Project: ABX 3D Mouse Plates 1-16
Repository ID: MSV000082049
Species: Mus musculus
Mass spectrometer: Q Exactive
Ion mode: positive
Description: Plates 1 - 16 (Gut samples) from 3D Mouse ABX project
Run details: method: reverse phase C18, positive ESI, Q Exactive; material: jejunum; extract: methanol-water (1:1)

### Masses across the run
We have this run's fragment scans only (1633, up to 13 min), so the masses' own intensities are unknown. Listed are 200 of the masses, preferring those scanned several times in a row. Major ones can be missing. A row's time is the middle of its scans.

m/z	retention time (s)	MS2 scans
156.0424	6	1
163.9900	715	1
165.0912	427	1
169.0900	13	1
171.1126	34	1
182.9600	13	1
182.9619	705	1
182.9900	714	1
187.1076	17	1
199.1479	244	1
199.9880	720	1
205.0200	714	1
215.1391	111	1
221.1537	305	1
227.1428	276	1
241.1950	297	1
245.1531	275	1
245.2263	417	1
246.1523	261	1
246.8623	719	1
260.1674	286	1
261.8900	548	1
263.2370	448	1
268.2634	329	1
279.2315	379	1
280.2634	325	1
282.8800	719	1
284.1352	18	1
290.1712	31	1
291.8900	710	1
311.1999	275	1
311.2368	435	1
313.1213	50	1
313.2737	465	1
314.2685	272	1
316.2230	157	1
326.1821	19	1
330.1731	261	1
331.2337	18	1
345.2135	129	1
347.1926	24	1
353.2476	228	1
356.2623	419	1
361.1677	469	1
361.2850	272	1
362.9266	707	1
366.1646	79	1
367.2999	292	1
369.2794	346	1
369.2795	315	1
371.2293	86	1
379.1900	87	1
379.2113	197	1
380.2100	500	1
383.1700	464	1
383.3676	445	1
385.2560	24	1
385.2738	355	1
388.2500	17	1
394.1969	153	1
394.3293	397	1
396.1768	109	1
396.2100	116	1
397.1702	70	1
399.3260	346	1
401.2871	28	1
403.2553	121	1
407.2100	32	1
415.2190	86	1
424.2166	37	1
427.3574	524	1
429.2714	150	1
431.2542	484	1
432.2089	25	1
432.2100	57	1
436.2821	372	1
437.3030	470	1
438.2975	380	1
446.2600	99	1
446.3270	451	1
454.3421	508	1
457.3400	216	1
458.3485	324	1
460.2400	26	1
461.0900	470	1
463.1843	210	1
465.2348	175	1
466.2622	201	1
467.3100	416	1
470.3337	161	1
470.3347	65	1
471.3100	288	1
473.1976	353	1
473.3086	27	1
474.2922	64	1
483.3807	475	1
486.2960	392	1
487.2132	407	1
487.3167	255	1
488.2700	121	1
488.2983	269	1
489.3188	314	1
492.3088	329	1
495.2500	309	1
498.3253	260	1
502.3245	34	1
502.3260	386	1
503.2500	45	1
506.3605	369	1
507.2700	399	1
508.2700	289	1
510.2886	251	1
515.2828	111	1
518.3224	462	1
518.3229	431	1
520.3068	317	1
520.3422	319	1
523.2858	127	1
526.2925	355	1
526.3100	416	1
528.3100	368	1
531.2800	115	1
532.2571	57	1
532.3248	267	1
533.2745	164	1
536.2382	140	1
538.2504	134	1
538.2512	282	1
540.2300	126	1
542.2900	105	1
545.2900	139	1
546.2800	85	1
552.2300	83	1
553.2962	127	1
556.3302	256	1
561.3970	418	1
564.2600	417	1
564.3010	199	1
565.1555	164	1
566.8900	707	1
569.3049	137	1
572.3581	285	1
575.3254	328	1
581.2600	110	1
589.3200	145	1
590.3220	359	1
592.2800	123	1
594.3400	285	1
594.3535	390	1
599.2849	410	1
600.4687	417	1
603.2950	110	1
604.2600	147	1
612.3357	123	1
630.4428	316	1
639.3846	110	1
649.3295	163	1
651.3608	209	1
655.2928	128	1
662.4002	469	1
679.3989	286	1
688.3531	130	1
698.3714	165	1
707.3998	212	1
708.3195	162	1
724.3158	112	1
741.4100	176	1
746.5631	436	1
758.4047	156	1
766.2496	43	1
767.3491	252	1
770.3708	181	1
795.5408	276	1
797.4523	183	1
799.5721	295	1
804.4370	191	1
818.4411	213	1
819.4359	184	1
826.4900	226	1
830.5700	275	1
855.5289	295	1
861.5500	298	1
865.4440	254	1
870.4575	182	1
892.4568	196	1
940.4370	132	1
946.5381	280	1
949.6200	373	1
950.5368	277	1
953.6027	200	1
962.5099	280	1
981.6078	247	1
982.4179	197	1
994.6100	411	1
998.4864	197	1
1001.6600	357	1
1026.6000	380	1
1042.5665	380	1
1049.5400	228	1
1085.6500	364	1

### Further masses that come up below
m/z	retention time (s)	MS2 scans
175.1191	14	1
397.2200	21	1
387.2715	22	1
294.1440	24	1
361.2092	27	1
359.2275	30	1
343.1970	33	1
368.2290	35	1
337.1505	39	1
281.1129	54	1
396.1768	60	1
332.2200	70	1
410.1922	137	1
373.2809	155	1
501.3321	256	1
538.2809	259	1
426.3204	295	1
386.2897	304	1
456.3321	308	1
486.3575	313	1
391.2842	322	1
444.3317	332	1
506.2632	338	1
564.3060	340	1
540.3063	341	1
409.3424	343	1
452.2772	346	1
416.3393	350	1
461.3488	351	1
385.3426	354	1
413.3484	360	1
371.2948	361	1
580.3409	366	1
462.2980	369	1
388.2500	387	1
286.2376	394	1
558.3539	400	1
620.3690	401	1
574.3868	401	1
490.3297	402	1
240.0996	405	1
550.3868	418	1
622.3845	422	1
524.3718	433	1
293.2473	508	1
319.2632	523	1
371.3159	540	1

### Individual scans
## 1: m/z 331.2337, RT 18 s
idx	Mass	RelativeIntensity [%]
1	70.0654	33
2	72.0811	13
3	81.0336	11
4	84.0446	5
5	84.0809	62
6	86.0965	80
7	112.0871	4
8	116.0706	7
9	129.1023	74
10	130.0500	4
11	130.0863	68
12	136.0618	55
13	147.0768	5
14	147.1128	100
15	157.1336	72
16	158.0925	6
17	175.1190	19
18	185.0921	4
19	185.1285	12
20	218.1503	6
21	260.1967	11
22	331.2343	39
Tentatively alanylisoleucyllysine, CCC(C)C(NC(=O)C(C)N)C(=O)NC(CCCCN)C(=O)O or a related isomer (C15H30N4O4, [M+H]+). (p = 0.52). Class: Polypeptides.
Fragment ions:
70.0654 C4H8N+
72.0811 C4H10N+
81.0336 C5H5O+
84.0446 C4H6NO+
84.0809 C5H10N+
86.0965 C5H12N+
116.0706 C5H10NO2+
130.0500 C5H8NO3+
130.0863 C6H12NO2+
147.0768 C5H11N2O3+
147.1128 C6H15N2O2+
157.1336 C8H17N2O+
158.0925 C6H12N3O2+
175.1190 C6H15N4O2+
185.0921 C8H13N2O3+
185.1285 C9H17N2O2+
218.1503 C9H20N3O3+
260.1967 C12H26N3O3+
331.2343 C15H31N4O4+ precursor
Candidates for C15H30N4O4 [M+H]+, with the chance of each:
alanylisoleucyllysine, CCC(C)C(NC(=O)C(C)N)C(=O)NC(CCCCN)C(=O)O (8%)
alanylleucyllysine, CC(C)CC(NC(=O)C(C)N)C(=O)NC(CCCCN)C(=O)O (6%)
none of these (86%)

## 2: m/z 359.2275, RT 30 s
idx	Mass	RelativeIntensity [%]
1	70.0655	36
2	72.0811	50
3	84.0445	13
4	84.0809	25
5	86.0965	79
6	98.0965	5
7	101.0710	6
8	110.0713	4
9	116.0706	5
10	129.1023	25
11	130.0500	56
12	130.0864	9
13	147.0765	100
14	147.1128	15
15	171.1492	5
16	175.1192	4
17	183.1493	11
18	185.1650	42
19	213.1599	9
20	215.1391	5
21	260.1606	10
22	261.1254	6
Tentatively Leu-Val-Gln, CC(C)CC(N)C(=O)NC(C(=O)NC(CCC(N)=O)C(=O)O)C(C)C or a related isomer (C16H30N4O5, [M+H]+). (p = 0.51). Class: Polypeptides.
Fragment ions:
70.0655 C4H8N+
72.0811 C4H10N+
84.0445 C4H6NO+
84.0809 C5H10N+
86.0965 C5H12N+
98.0965 C6H12N+
101.0710 C4H9N2O+
116.0706 C5H10NO2+
130.0500 C5H8NO3+
130.0864 C6H12NO2+
147.0765 C5H11N2O3+
147.1128 C6H15N2O2+
171.1492 C9H19N2O+
183.1493 C10H19N2O+
185.1650 C10H21N2O+
213.1599 C11H21N2O2+
215.1391 C10H19N2O3+
260.1606 C11H22N3O4+

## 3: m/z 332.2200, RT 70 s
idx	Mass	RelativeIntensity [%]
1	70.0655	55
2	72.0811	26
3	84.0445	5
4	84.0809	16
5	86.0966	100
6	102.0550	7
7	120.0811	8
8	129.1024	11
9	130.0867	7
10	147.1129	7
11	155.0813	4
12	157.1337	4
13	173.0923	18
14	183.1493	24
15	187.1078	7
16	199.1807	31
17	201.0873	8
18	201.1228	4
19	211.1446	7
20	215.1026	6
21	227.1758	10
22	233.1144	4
Tentatively Leu-Ser-Ile, CCC(C)C(NC(=O)C(CO)NC(=O)C(N)CC(C)C)C(=O)O or a related isomer (C15H29N3O5, [M+H]+). (p = 0.52).
Fragment ions:
70.0655 C4H8N+
72.0811 C4H10N+
84.0445 C4H6NO+
84.0809 C5H10N+
86.0966 C5H12N+
102.0550 C4H8NO2+
120.0811 C8H10N+
130.0867 C6H12NO2+
147.1129 C6H15N2O2+
155.0813 C7H11N2O2+
173.0923 C7H13N2O3+
183.1493 C10H19N2O+
187.1078 C8H15N2O3+
199.1807 C11H23N2O+
201.0873 C8H13N2O4+
201.1228 C9H17N2O3+
211.1446 C11H19N2O2+
215.1026 C9H15N2O4+
227.1758 C12H23N2O2+
233.1144 C9H17N2O5+

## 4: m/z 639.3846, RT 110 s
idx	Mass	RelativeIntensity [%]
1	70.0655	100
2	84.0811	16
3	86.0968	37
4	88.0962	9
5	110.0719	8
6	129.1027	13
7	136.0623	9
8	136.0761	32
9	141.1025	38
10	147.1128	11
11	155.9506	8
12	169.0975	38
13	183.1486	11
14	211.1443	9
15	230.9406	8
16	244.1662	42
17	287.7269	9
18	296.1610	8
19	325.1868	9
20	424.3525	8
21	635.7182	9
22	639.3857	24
Tentatively CC(C)CC(NC(=O)C1CCCN1C(=O)C(C)N)C(=O)NC(CC(N)=O)C(=O)N1CCCC1C(=O)NC(CCCCN)C(=O)O or a related isomer (C29H50N8O8, [M+H]+). (p = 0.52). Class: Peptidomimetics.
Fragment ions:
70.0655 C4H8N+
84.0811 C5H10N+
86.0968 C5H12N+
110.0719 C5H8N3+
136.0623 C5H6N5+
136.0761 C8H10NO+
141.1025 C7H13N2O+
147.1128 C6H15N2O2+
169.0975 C8H13N2O2+
183.1486 C10H19N2O+
211.1443 C11H19N2O2+
244.1662 C11H22N3O3+
639.3857 C29H51N8O8+ precursor
Candidates for C29H50N8O8 [M+H]+, with the chance of each:
CC(C)CC(NC(=O)C1CCCN1C(=O)C(C)N)C(=O)NC(CC(N)=O)C(=O)N1CCCC1C(=O)NC(CCCCN)C(=O)O (27%)
none of these (73%)

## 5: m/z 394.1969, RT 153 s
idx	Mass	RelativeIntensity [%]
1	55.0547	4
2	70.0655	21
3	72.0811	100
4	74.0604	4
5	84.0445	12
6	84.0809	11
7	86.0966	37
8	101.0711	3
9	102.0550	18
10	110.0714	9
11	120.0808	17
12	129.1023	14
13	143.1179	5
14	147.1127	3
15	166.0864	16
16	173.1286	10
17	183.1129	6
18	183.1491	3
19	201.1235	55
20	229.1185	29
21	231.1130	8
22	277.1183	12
Tentatively Val-Glu-Phe, CC(C)C(N)C(=O)NC(CCC(=O)O)C(=O)NC(Cc1ccccc1)C(=O)O or a related isomer (C19H27N3O6, [M+H]+). (p = 0.69). Class: Carboxylic acids and derivatives.
Fragment ions:
55.0547 C4H7+
70.0655 C4H8N+
72.0811 C4H10N+
84.0445 C4H6NO+
84.0809 C5H10N+
86.0966 C5H12N+
102.0550 C4H8NO2+
110.0714 C5H8N3+
120.0808 C8H10N+
143.1179 C7H15N2O+
166.0864 C9H12NO2+
173.1286 C8H17N2O2+
183.1129 C9H15N2O2+
201.1235 C9H17N2O3+
229.1185 C10H17N2O4+
231.1130 C13H15N2O2+
277.1183 C14H17N2O4+

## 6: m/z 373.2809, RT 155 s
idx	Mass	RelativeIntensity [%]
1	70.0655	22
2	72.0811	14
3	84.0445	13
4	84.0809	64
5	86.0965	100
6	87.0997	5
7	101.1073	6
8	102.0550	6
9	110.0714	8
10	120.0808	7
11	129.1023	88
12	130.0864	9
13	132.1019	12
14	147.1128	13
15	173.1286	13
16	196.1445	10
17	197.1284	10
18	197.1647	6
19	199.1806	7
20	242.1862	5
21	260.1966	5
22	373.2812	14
Tentatively Lys-Ile-Leu, CCC(C)C(NC(=O)C(N)CCCCN)C(=O)NC(CC(C)C)C(=O)O or a related isomer (C18H36N4O4, [M+H]+). (p = 0.52). Class: Polypeptides.
Fragment ions:
70.0655 C4H8N+
72.0811 C4H10N+
84.0445 C4H6NO+
84.0809 C5H10N+
86.0965 C5H12N+
101.1073 C5H13N2+
102.0550 C4H8NO2+
110.0714 C5H8N3+
120.0808 C8H10N+
130.0864 C6H12NO2+
132.1019 C6H14NO2+
147.1128 C6H15N2O2+
173.1286 C8H17N2O2+
196.1445 C10H18N3O+
197.1284 C10H17N2O2+
197.1647 C11H21N2O+
199.1806 C11H23N2O+
242.1862 C12H24N3O2+
260.1966 C12H26N3O3+
373.2812 C18H37N4O4+ precursor

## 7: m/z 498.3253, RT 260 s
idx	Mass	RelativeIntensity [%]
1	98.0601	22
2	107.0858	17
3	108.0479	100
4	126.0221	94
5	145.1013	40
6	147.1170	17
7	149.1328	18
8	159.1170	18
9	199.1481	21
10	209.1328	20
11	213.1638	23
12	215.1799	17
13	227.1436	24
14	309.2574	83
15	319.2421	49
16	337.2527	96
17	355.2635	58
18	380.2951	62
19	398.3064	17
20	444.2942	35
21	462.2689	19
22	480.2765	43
[M+H]+ of C27H47NO5S; best candidate, uncertain: CC(CCC(=O)NCCS(C)=O)C1CCC2C3C(O)CC4CC(O)CCC4(C)C3CC(O)C12C. (p = 0.56). Class: Steroids and steroid derivatives.
Fragment ions:
98.0601 C5H8NO+
107.0858 C8H11+
108.0479 C3H10NOS+
126.0221 C2H8NO3S+
145.1013 C11H13+
147.1170 C11H15+
149.1328 C11H17+
159.1170 C12H15+
199.1481 C15H19+
209.1328 C16H17+
213.1638 C16H21+
215.1799 C16H23+
227.1436 C16H19O+
319.2421 C24H31+
337.2527 C24H33O+
355.2635 C24H35O2+
380.2951 C26H38NO+
398.3064 C26H40NO2+
444.2942 C27H42NO2S+
Candidates for C27H47NO5S [M+H]+, with the chance of each:
CC(CCC(=O)NCCS(C)=O)C1CCC2C3C(O)CC4CC(O)CCC4(C)C3CC(O)C12C (56%)
none of these (44%)

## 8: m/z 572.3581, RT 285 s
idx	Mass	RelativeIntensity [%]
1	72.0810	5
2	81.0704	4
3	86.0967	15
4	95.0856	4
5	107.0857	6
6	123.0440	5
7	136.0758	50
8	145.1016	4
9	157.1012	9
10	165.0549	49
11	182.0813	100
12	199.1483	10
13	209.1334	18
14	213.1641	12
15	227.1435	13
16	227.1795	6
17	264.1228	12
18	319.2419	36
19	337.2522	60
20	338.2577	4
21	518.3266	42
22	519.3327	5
[M+H]+ of Tyr-CA (C33H49NO7); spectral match. CC(CCC(=O)NC(Cc1ccc(O)cc1)C(=O)O)C1CCC2C3C(O)CC4CC(O)CCC4(C)C3CC(O)C12C.
Fragment ions:
81.0704 C6H9+
95.0856 C7H11+
107.0857 C8H11+
123.0440 C7H7O2+
136.0758 C8H10NO+ tyrosine immonium
145.1016 C11H13+
157.1012 C12H13+
165.0549 C9H9O3+ from *C(Cc1ccc(O)cc1)C(=O)O
182.0813 C9H12NO3+ from *NC(Cc1ccc(O)cc1)C(=O)O
199.1483 C15H19+
209.1334 C16H17+
213.1641 C16H21+
227.1435 C16H19O+
227.1795 C17H23+
264.1228 C14H18NO4+ from *C(C)CCC(=O)NC(Cc1ccc(O)cc1)C(=O)O
319.2419 C24H31+
337.2522 C24H33O+
518.3266 C33H44NO4+

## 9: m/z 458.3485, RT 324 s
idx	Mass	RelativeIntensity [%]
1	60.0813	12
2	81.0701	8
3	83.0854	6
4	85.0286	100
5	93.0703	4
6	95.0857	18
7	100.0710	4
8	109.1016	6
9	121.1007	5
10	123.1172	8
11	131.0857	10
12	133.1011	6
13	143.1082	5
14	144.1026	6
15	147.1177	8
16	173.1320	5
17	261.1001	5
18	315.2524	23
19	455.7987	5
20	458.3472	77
Level 3: CAR 18:1;O2 | C25H47NO6 | [M+H]+.
Fragment ions:
60.0813 C3H10N+
81.0701 C6H9+
83.0854 C6H11+
85.0286 C4H5O2+
93.0703 C7H9+
95.0857 C7H11+
109.1016 C8H13+
121.1007 C9H13+
123.1172 C9H15+
131.0857 C10H11+
133.1011 C10H13+
144.1026 C7H14NO2+
147.1177 C11H15+
173.1320 C13H17+
315.2524 C18H35O4+
458.3472 C25H48NO6+ precursor

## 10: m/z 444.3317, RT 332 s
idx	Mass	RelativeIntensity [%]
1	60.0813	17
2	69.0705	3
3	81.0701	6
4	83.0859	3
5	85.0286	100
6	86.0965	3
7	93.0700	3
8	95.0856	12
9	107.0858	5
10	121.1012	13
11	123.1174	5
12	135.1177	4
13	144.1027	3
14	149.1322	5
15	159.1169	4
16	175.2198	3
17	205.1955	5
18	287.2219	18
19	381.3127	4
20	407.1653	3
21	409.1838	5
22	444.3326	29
CAR 17:1;O2, C24H45NO6, [M+H]+; acylcarnitine by its class-specific fragments. Only the carbons, unsaturation and extra oxygens of the chain are known.
Fragment ions:
60.0813 C3H10N+
81.0701 C6H9+
85.0286 C4H5O2+
95.0856 C7H11+
107.0858 C8H11+
121.1012 C9H13+
123.1174 C9H15+
135.1177 C10H15+
149.1322 C11H17+
159.1169 C12H15+
205.1955 C15H25+
287.2219 C16H31O4+
444.3326 C24H46NO6+ precursor

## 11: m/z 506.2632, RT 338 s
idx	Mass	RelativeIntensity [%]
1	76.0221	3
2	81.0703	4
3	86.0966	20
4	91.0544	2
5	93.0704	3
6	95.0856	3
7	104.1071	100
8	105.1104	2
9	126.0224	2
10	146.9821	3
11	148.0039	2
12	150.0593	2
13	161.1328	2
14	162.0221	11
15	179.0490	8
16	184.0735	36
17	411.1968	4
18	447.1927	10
A weak lead: LPC 14:0, C22H46NO7P, [M+K]+. A better scan would help confirm this. (p = 0.58).
Fragment ions:
86.0966 C5H12N+
104.1071 C5H14NO+
447.1927 C19H37KO7P+

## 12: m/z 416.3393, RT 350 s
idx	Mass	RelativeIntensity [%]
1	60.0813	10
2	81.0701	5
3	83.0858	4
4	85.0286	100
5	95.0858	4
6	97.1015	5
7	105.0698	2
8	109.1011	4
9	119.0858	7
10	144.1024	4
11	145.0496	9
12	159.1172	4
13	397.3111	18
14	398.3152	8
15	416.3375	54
Lipid: CAR 16:0;O (C23H45NO5, [M+H]+).
Fragment ions:
60.0813 C3H10N+
81.0701 C6H9+
85.0286 C4H5O2+
97.1015 C7H13+
109.1011 C8H13+
119.0858 C9H11+
144.1024 C7H14NO2+
145.0496 C6H9O4+
416.3375 C23H46NO5+ precursor

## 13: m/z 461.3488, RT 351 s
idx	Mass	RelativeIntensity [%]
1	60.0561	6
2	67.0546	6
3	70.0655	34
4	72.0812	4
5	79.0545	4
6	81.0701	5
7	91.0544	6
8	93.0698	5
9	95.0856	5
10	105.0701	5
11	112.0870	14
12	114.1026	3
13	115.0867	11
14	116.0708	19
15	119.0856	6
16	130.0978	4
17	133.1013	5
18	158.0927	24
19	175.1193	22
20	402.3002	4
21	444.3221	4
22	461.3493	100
Probably FA 20:4 amide of arginine, C26H44N4O3, as [M+H]+. (p = 0.79).
Fragment ions:
67.0546 C5H7+
70.0655 C4H8N+
72.0812 C4H10N+
79.0545 C6H7+
81.0701 C6H9+
91.0544 C7H7+
93.0698 C7H9+
95.0856 C7H11+
105.0701 C8H9+
112.0870 C5H10N3+
114.1026 C5H12N3+
115.0867 C5H11N2O+
116.0708 C5H10NO2+
119.0856 C9H11+
130.0978 C5H12N3O+
133.1013 C10H13+
158.0927 C6H12N3O2+
175.1193 C6H15N4O2+
402.3002 C25H40NO3+
444.3221 C26H42N3O3+
461.3493 C26H45N4O3+ precursor

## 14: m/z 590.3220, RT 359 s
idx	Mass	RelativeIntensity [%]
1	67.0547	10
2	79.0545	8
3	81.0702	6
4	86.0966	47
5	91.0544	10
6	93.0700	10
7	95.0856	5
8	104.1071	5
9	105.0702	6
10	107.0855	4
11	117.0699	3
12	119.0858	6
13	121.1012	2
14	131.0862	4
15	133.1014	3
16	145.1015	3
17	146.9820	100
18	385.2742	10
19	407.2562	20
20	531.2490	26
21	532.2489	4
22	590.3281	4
A weak lead: LPC 22:6, C30H50NO7P, [M+Na]+. (p = 0.60).
Fragment ions:
67.0547 C5H7+
79.0545 C6H7+
81.0702 C6H9+
86.0966 C5H12N+
91.0544 C7H7+
93.0700 C7H9+
95.0856 C7H11+
104.1071 C5H14NO+
105.0702 C8H9+
107.0855 C8H11+
119.0858 C9H11+
131.0862 C10H11+
146.9820 C2H5NaO4P+
385.2742 C25H37O3+
531.2490 C27H41NaO7P+
590.3281 C30H50NNaO7P+ precursor

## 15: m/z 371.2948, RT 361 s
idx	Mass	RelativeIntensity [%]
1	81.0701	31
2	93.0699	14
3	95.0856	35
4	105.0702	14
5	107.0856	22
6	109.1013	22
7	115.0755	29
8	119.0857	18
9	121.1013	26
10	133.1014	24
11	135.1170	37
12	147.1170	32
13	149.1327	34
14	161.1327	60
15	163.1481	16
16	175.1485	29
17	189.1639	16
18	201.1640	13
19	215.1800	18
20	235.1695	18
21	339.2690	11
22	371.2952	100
[M+H-2H2O]+ of C25H42O4; probably Methyl Deoxycholate, COC(=O)CCC(C)C1CCC2C3CCC4CC(O)CCC4(C)C3CC(O)C12C or a near isomer. (p = 0.84). Class: Steroids and steroid derivatives.
Fragment ions:
81.0701 C6H9+
93.0699 C7H9+
95.0856 C7H11+
105.0702 C8H9+
107.0856 C8H11+
109.1013 C8H13+
115.0755 C6H11O2+
119.0857 C9H11+
121.1013 C9H13+
133.1014 C10H13+
135.1170 C10H15+
147.1170 C11H15+
149.1327 C11H17+
161.1327 C12H17+
163.1481 C12H19+
175.1485 C13H19+
189.1639 C14H21+
201.1640 C15H21+
215.1800 C16H23+
235.1695 C15H23O2+
339.2690 C24H35O+
371.2952 C25H39O2+ precursor
Candidates, with the chance of each:
Methyl Deoxycholate, COC(=O)CCC(C)C1CCC2C3CCC4CC(O)CCC4(C)C3CC(O)C12C as [M+H-2H2O]+ (48%)
COC(=O)CCC(C)C1CCC2C3C(O)CC4CC(O)CCC4(C)C3CCC12C as [M+H-2H2O]+ (6%)
COC(=O)CCC(C)C1CCC2C3CCC4C=CCCC4(C)C3CC(O)C12C as [M+H-H2O]+ (5%)
COC(=O)CCC(C)C1CCC2C3CCC4CC(O)CCC4(C)C3C(O)CC12C as [M+H-2H2O]+ (5%)
CC(CCC(=O)O)C1(C)CCC2C3C(O)CC4CC(O)CCC4(C)C3CCC21C as [M+H-2H2O]+ (3%)
none of these (33%)

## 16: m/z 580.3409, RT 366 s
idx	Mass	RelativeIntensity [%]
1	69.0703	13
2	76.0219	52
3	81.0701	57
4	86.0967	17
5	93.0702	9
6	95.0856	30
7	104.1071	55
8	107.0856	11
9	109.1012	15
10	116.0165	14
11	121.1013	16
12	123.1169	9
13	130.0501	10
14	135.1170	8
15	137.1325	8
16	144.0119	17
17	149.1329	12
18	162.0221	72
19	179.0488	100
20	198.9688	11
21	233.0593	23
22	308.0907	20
Tentatively CC(C)=CCCC(C)=CCCC(C)=CCCC(C)=CCSCC(NC(=O)CCC(N)C(=O)O)C(=O)NCC(=O)O or a related isomer (C30H49N3O6S, [M+H]+). (p = 0.53).
Fragment ions:
69.0703 C5H9+
76.0219 C2H6NS+
81.0701 C6H9+
86.0967 C5H12N+
93.0702 C7H9+
95.0856 C7H11+
104.1071 C5H14NO+
107.0856 C8H11+
109.1012 C8H13+
116.0165 C4H6NOS+
121.1013 C9H13+
123.1169 C9H15+
130.0501 C5H8NO3+
135.1170 C10H15+
137.1325 C10H17+
144.0119 C5H6NO2S+
149.1329 C11H17+
162.0221 C5H8NO3S+
308.0907 C10H18N3O6S+

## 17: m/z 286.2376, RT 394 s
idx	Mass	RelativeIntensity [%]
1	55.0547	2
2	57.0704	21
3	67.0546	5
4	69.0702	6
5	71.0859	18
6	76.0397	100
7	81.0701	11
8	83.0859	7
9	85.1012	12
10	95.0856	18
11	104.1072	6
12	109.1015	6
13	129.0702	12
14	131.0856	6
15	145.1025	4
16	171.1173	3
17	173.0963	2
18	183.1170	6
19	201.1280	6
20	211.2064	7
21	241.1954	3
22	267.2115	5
C16H31NO3, [M+H]+: Gly-C14:0 or an isomer (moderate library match). C(C)CCCCCCCCCCCC(=O)NCC(=O)O Branching and double-bond position are not determined by this spectrum. Compound class: Carboxylic acids and derivatives.
Fragment ions:
55.0547 C4H7+
57.0704 C4H9+
67.0546 C5H7+
69.0702 C5H9+
71.0859 C5H11+
76.0397 C2H6NO2+
81.0701 C6H9+
83.0859 C6H11+
85.1012 C6H13+
95.0856 C7H11+
109.1015 C8H13+

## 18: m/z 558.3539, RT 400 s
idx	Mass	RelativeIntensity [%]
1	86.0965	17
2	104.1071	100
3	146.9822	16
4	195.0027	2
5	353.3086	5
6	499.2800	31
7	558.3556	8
A weak lead: LPC 19:1, C27H54NO7P, [M+Na]+. (p = 0.50).
Fragment ions:
86.0965 C5H12N+
104.1071 C5H14NO+
146.9822 C2H5NaO4P+
499.2800 C24H45NaO7P+
558.3556 C27H54NNaO7P+ precursor

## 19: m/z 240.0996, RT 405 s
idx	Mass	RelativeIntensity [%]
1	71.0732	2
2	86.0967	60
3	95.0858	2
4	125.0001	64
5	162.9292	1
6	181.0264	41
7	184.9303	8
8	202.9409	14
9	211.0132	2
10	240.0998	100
Tentatively C[N+](C)(C)CCOP(=O)(O)OCCC=O or a related isomer (C8H19NO5P, [M]+). (p = 0.50). Class: Organic phosphoric acids and derivatives.
Fragment ions:
86.0967 C5H12N+
125.0001 C2H6O4P+
181.0264 C5H10O5P+
240.0998 C8H19NO5P+ precursor

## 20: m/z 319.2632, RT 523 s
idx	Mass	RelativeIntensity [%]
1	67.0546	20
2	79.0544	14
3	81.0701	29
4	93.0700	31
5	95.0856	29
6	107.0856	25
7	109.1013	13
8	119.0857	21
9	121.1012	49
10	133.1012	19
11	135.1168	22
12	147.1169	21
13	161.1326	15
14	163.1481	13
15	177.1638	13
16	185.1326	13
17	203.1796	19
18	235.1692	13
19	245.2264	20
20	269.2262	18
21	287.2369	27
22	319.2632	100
A weak lead: FA 20:3;O methyl ester, C21H36O3, [M+H-H2O]+. (p = 0.74).
Fragment ions:
67.0546 C5H7+
79.0544 C6H7+
81.0701 C6H9+
93.0700 C7H9+
95.0856 C7H11+
107.0856 C8H11+
109.1013 C8H13+
119.0857 C9H11+
121.1012 C9H13+
133.1012 C10H13+
135.1168 C10H15+
147.1169 C11H15+
161.1326 C12H17+
163.1481 C12H19+
177.1638 C13H21+
203.1796 C15H23+
235.1692 C15H23O2+
245.2264 C18H29+
269.2262 C20H29+
287.2369 C20H31O+
319.2632 C21H35O2+ precursor

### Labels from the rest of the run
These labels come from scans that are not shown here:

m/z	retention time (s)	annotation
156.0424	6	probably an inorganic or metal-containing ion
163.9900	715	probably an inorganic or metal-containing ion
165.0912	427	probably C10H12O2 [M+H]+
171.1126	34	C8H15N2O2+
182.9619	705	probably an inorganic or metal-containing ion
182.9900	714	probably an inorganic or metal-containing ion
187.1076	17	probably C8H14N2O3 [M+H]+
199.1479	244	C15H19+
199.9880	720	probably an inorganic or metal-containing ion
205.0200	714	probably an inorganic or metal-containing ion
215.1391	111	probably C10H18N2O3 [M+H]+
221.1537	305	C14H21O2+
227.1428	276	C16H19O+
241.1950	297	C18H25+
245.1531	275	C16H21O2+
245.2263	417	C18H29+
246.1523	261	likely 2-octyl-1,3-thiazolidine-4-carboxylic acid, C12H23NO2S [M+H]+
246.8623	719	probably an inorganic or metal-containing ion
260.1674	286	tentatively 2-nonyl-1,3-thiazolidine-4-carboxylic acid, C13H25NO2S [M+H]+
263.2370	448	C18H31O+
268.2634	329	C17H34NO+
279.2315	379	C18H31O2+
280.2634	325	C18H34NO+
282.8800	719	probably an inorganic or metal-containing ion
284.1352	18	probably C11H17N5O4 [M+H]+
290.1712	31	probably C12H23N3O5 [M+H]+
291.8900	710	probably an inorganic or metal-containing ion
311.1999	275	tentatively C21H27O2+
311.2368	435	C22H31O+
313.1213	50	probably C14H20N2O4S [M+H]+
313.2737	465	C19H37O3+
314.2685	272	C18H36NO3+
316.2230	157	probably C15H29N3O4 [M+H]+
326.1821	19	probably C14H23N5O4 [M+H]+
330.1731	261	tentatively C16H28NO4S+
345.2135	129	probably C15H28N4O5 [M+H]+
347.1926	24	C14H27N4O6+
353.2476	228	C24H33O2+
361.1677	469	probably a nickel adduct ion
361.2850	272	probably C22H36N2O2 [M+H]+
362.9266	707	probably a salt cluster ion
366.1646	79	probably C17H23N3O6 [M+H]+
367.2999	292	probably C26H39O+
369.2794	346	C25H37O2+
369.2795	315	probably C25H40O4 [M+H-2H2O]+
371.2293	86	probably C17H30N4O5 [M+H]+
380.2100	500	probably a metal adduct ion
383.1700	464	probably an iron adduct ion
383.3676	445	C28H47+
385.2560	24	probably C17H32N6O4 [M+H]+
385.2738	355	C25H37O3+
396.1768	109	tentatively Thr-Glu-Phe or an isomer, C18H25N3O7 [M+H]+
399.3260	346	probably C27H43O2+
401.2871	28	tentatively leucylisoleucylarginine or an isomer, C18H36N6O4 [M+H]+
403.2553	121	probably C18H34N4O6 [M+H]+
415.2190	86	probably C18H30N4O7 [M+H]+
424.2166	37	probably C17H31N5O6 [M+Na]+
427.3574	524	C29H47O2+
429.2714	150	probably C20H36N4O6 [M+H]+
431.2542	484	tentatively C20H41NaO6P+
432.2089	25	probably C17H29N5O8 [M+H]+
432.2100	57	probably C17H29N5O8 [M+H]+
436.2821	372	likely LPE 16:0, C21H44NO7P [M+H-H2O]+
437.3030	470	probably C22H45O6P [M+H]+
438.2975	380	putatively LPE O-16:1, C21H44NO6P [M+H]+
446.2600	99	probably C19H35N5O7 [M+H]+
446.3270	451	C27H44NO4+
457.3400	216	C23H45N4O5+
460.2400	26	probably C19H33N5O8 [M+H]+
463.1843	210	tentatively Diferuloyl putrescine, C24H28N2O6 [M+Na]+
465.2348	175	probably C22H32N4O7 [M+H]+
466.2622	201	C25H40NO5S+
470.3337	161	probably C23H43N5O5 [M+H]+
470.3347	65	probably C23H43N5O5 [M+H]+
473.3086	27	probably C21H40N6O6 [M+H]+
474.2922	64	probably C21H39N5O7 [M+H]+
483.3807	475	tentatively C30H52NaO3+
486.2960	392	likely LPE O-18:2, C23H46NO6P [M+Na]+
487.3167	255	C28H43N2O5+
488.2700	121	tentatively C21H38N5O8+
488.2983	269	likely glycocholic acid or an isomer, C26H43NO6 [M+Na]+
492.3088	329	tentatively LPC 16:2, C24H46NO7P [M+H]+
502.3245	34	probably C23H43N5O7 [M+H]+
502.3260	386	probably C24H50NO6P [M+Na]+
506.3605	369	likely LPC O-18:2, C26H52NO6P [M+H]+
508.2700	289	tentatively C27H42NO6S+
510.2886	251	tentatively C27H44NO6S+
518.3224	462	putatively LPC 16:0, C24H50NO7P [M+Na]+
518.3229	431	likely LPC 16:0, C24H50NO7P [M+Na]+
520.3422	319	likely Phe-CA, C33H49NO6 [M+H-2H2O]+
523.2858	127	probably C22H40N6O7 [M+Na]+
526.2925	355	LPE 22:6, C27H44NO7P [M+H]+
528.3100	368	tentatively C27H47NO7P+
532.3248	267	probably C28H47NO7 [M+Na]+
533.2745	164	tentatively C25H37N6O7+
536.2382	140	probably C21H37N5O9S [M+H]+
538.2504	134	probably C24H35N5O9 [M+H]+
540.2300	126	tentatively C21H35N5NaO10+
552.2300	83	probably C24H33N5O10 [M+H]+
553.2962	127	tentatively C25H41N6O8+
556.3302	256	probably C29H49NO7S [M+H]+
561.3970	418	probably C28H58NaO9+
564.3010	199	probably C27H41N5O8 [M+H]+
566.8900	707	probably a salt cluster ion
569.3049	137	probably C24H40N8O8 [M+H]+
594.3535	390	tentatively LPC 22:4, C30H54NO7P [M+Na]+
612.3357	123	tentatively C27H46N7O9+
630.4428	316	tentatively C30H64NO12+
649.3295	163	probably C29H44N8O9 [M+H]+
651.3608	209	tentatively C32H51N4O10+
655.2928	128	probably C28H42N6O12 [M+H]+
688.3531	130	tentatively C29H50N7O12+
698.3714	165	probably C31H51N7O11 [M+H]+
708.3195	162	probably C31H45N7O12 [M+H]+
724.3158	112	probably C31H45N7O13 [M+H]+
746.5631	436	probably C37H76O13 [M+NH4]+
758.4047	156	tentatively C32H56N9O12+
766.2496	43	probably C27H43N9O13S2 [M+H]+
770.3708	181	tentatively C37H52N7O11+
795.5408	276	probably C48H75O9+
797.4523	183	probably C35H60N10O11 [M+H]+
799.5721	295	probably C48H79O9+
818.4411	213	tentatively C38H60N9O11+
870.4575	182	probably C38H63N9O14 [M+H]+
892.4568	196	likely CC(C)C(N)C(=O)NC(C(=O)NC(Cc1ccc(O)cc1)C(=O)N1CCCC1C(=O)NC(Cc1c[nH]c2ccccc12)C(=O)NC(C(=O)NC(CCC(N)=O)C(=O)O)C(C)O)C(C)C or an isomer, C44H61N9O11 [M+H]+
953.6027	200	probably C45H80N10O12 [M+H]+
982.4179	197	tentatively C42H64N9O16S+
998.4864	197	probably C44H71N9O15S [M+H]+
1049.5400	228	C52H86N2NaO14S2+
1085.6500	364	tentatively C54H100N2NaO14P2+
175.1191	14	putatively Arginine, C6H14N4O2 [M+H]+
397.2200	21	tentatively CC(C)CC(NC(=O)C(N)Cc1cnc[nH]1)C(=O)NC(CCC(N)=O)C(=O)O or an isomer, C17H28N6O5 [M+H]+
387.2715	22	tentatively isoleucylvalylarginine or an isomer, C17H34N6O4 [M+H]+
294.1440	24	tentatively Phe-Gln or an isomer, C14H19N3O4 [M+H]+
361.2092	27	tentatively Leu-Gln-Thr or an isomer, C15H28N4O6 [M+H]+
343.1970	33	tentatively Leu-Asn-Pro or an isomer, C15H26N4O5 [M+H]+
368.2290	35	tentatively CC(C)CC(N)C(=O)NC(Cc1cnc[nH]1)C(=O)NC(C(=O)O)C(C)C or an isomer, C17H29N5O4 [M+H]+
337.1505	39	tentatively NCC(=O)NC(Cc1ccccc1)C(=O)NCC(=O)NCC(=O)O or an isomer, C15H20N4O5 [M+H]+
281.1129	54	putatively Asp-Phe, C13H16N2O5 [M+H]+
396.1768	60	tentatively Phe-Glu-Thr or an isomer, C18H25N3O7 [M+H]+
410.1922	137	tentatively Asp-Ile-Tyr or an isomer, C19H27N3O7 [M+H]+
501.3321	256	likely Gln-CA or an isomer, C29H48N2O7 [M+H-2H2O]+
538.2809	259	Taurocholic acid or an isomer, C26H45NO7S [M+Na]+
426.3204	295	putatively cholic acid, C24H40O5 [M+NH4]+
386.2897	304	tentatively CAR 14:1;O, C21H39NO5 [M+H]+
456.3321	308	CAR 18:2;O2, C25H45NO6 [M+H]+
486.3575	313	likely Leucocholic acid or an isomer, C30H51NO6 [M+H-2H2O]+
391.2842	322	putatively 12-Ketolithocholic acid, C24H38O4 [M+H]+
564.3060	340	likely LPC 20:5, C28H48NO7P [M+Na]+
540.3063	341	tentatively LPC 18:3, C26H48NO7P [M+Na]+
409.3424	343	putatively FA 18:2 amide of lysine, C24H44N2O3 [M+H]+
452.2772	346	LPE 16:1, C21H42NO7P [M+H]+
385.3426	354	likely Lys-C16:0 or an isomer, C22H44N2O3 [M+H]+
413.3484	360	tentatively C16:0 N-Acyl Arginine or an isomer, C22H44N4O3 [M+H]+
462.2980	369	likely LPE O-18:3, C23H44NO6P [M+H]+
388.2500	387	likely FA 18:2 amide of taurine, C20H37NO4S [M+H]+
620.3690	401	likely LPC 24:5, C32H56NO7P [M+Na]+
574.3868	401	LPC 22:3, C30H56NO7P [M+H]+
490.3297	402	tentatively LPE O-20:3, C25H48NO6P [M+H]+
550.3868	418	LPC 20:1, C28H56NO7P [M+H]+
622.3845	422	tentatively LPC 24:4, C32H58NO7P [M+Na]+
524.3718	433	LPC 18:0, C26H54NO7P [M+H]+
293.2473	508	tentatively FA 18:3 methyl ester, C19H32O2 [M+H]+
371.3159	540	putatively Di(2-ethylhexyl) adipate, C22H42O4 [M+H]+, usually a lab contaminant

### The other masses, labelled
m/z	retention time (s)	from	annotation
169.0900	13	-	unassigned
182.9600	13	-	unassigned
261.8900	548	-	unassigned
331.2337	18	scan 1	tentatively alanylisoleucyllysine or an isomer, C15H30N4O4 [M+H]+
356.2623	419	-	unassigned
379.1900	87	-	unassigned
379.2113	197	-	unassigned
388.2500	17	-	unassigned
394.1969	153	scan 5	tentatively Val-Glu-Phe or an isomer, C19H27N3O6 [M+H]+
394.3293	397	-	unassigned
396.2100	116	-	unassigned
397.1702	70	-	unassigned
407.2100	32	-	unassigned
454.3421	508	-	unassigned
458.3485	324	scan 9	CAR 18:1;O2, C25H47NO6 [M+H]+
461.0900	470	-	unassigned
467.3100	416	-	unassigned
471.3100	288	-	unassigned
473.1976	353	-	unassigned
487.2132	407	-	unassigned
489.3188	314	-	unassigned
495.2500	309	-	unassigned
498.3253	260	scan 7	tentatively CC(CCC(=O)NCCS(C)=O)C1CCC2C3C(O)CC4CC(O)CCC4(C)C3CC(O)C12C, C27H47NO5S [M+H]+
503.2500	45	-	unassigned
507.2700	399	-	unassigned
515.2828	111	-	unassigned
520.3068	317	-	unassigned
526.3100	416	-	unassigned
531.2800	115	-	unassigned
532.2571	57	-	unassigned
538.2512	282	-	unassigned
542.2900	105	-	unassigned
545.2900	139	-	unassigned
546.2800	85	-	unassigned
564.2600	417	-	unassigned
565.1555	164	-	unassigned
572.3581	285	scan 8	putatively Tyr-CA, C33H49NO7 [M+H]+
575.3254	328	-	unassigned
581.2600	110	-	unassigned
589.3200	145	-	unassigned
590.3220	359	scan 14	tentatively LPC 22:6, C30H50NO7P [M+Na]+
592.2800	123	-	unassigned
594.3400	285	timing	probably [M+Na]+ of the molecule that gives 572.3581 (putatively Tyr-CA)
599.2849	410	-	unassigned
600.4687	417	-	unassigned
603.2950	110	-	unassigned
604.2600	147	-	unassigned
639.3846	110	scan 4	tentatively CC(C)CC(NC(=O)C1CCCN1C(=O)C(C)N)C(=O)NC(CC(N)=O)C(=O)N1CCCC1C(=O)NC(CCCCN)C(=O)O or an isomer, C29H50N8O8 [M+H]+
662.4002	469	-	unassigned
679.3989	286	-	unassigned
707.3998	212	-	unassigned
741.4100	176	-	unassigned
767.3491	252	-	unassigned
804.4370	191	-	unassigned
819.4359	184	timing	probably [M+Na]+ of the molecule that gives 797.4523 (C35H60N10O11)
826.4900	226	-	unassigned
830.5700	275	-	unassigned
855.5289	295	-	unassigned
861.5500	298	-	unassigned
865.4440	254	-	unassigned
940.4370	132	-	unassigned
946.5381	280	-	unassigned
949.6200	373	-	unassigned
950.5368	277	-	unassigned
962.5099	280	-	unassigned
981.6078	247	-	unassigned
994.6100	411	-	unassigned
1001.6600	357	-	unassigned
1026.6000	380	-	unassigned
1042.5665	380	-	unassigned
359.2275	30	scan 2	tentatively Leu-Val-Gln or an isomer, C16H30N4O5 [M+H]+
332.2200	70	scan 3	tentatively Leu-Ser-Ile or an isomer, C15H29N3O5 [M+H]+
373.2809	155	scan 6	tentatively Lys-Ile-Leu or an isomer, C18H36N4O4 [M+H]+
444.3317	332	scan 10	CAR 17:1;O2, C24H45NO6 [M+H]+
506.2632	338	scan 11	tentatively LPC 14:0, C22H46NO7P [M+K]+
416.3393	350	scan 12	CAR 16:0;O, C23H45NO5 [M+H]+
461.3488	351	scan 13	likely FA 20:4 amide of arginine, C26H44N4O3 [M+H]+
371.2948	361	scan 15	likely Methyl Deoxycholate or an isomer, C25H42O4 [M+H-2H2O]+
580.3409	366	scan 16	tentatively CC(C)=CCCC(C)=CCCC(C)=CCCC(C)=CCSCC(NC(=O)CCC(N)C(=O)O)C(=O)NCC(=O)O or an isomer, C30H49N3O6S [M+H]+
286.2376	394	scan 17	tentatively Gly-C14:0 or an isomer, C16H31NO3 [M+H]+
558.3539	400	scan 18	tentatively LPC 19:1, C27H54NO7P [M+Na]+
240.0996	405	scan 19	tentatively C[N+](C)(C)CCOP(=O)(O)OCCC=O or an isomer, C8H19NO5P [M]+
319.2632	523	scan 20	tentatively FA 20:3;O methyl ester, C21H36O3 [M+H-H2O]+

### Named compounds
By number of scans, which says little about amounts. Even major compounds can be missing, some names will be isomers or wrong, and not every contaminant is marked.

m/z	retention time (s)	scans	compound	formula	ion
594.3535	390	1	tentatively LPC 22:4	C30H54NO7P	[M+Na]+
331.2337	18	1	tentatively alanylisoleucyllysine or an isomer	C15H30N4O4	[M+H]+
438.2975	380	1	putatively LPE O-16:1	C21H44NO6P	[M+H]+
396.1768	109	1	tentatively Thr-Glu-Phe or an isomer	C18H25N3O7	[M+H]+
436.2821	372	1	likely LPE 16:0	C21H44NO7P	[M+H-H2O]+
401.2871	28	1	tentatively leucylisoleucylarginine or an isomer	C18H36N6O4	[M+H]+
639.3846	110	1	tentatively CC(C)CC(NC(=O)C1CCCN1C(=O)C(C)N)C(=O)NC(CC(N)=O)C(=O)N1CCCC1C(=O)NC(CCCCN)C(=O)O or an isomer	C29H50N8O8	[M+H]+
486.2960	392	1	likely LPE O-18:2	C23H46NO6P	[M+Na]+
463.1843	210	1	tentatively Diferuloyl putrescine	C24H28N2O6	[M+Na]+
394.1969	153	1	tentatively Val-Glu-Phe or an isomer	C19H27N3O6	[M+H]+
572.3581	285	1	putatively Tyr-CA	C33H49NO7	[M+H]+
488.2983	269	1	likely glycocholic acid or an isomer	C26H43NO6	[M+Na]+
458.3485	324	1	CAR 18:1;O2	C25H47NO6	[M+H]+
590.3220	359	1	tentatively LPC 22:6	C30H50NO7P	[M+Na]+
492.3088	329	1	tentatively LPC 16:2	C24H46NO7P	[M+H]+
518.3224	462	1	putatively LPC 16:0	C24H50NO7P	[M+Na]+
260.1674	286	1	tentatively 2-nonyl-1,3-thiazolidine-4-carboxylic acid	C13H25NO2S	[M+H]+
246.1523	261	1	likely 2-octyl-1,3-thiazolidine-4-carboxylic acid	C12H23NO2S	[M+H]+
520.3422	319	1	likely Phe-CA	C33H49NO6	[M+H-2H2O]+
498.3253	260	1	tentatively CC(CCC(=O)NCCS(C)=O)C1CCC2C3C(O)CC4CC(O)CCC4(C)C3CC(O)C12C	C27H47NO5S	[M+H]+
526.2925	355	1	LPE 22:6	C27H44NO7P	[M+H]+
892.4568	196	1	likely CC(C)C(N)C(=O)NC(C(=O)NC(Cc1ccc(O)cc1)C(=O)N1CCCC1C(=O)NC(Cc1c[nH]c2ccccc12)C(=O)NC(C(=O)NC(CCC(N)=O)C(=O)O)C(C)O)C(C)C or an isomer	C44H61N9O11	[M+H]+
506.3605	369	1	likely LPC O-18:2	C26H52NO6P	[M+H]+
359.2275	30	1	tentatively Leu-Val-Gln or an isomer	C16H30N4O5	[M+H]+
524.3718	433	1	LPC 18:0	C26H54NO7P	[M+H]+
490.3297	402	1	tentatively LPE O-20:3	C25H48NO6P	[M+H]+
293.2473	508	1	tentatively FA 18:3 methyl ester	C19H32O2	[M+H]+
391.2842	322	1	putatively 12-Ketolithocholic acid	C24H38O4	[M+H]+
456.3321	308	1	CAR 18:2;O2	C25H45NO6	[M+H]+
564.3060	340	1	likely LPC 20:5	C28H48NO7P	[M+Na]+
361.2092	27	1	tentatively Leu-Gln-Thr or an isomer	C15H28N4O6	[M+H]+
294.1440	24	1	tentatively Phe-Gln or an isomer	C14H19N3O4	[M+H]+
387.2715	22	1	tentatively isoleucylvalylarginine or an isomer	C17H34N6O4	[M+H]+
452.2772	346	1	LPE 16:1	C21H42NO7P	[M+H]+
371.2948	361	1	likely Methyl Deoxycholate or an isomer	C25H42O4	[M+H-2H2O]+
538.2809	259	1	Taurocholic acid or an isomer	C26H45NO7S	[M+Na]+
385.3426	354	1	likely Lys-C16:0 or an isomer	C22H44N2O3	[M+H]+
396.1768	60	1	tentatively Phe-Glu-Thr or an isomer	C18H25N3O7	[M+H]+
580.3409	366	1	tentatively CC(C)=CCCC(C)=CCCC(C)=CCCC(C)=CCSCC(NC(=O)CCC(N)C(=O)O)C(=O)NCC(=O)O or an isomer	C30H49N3O6S	[M+H]+
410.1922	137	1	tentatively Asp-Ile-Tyr or an isomer	C19H27N3O7	[M+H]+
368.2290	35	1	tentatively CC(C)CC(N)C(=O)NC(Cc1cnc[nH]1)C(=O)NC(C(=O)O)C(C)C or an isomer	C17H29N5O4	[M+H]+
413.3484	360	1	tentatively C16:0 N-Acyl Arginine or an isomer	C22H44N4O3	[M+H]+
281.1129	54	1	putatively Asp-Phe	C13H16N2O5	[M+H]+
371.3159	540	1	putatively Di(2-ethylhexyl) adipate, usually a lab contaminant	C22H42O4	[M+H]+
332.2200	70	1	tentatively Leu-Ser-Ile or an isomer	C15H29N3O5	[M+H]+
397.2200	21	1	tentatively CC(C)CC(NC(=O)C(N)Cc1cnc[nH]1)C(=O)NC(CCC(N)=O)C(=O)O or an isomer	C17H28N6O5	[M+H]+
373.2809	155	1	tentatively Lys-Ile-Leu or an isomer	C18H36N4O4	[M+H]+
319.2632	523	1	tentatively FA 20:3;O methyl ester	C21H36O3	[M+H-H2O]+
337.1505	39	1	tentatively NCC(=O)NC(Cc1ccccc1)C(=O)NCC(=O)NCC(=O)O or an isomer	C15H20N4O5	[M+H]+
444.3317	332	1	CAR 17:1;O2	C24H45NO6	[M+H]+
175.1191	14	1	putatively Arginine	C6H14N4O2	[M+H]+
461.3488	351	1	likely FA 20:4 amide of arginine	C26H44N4O3	[M+H]+
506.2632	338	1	tentatively LPC 14:0	C22H46NO7P	[M+K]+
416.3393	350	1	CAR 16:0;O	C23H45NO5	[M+H]+
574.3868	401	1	LPC 22:3	C30H56NO7P	[M+H]+
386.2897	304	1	tentatively CAR 14:1;O	C21H39NO5	[M+H]+
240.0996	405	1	tentatively C[N+](C)(C)CCOP(=O)(O)OCCC=O or an isomer	C8H19NO5P	[M]+
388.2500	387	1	likely FA 18:2 amide of taurine	C20H37NO4S	[M+H]+
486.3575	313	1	likely Leucocholic acid or an isomer	C30H51NO6	[M+H-2H2O]+
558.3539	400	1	tentatively LPC 19:1	C27H54NO7P	[M+Na]+
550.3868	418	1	LPC 20:1	C28H56NO7P	[M+H]+
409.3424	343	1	putatively FA 18:2 amide of lysine	C24H44N2O3	[M+H]+
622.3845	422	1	tentatively LPC 24:4	C32H58NO7P	[M+Na]+
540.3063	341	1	tentatively LPC 18:3	C26H48NO7P	[M+Na]+
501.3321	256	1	likely Gln-CA or an isomer	C29H48N2O7	[M+H-2H2O]+
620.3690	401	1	likely LPC 24:5	C32H56NO7P	[M+Na]+
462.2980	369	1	likely LPE O-18:3	C23H44NO6P	[M+H]+
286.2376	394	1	tentatively Gly-C14:0 or an isomer	C16H31NO3	[M+H]+
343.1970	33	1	tentatively Leu-Asn-Pro or an isomer	C15H26N4O5	[M+H]+
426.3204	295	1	putatively cholic acid	C24H40O5	[M+NH4]+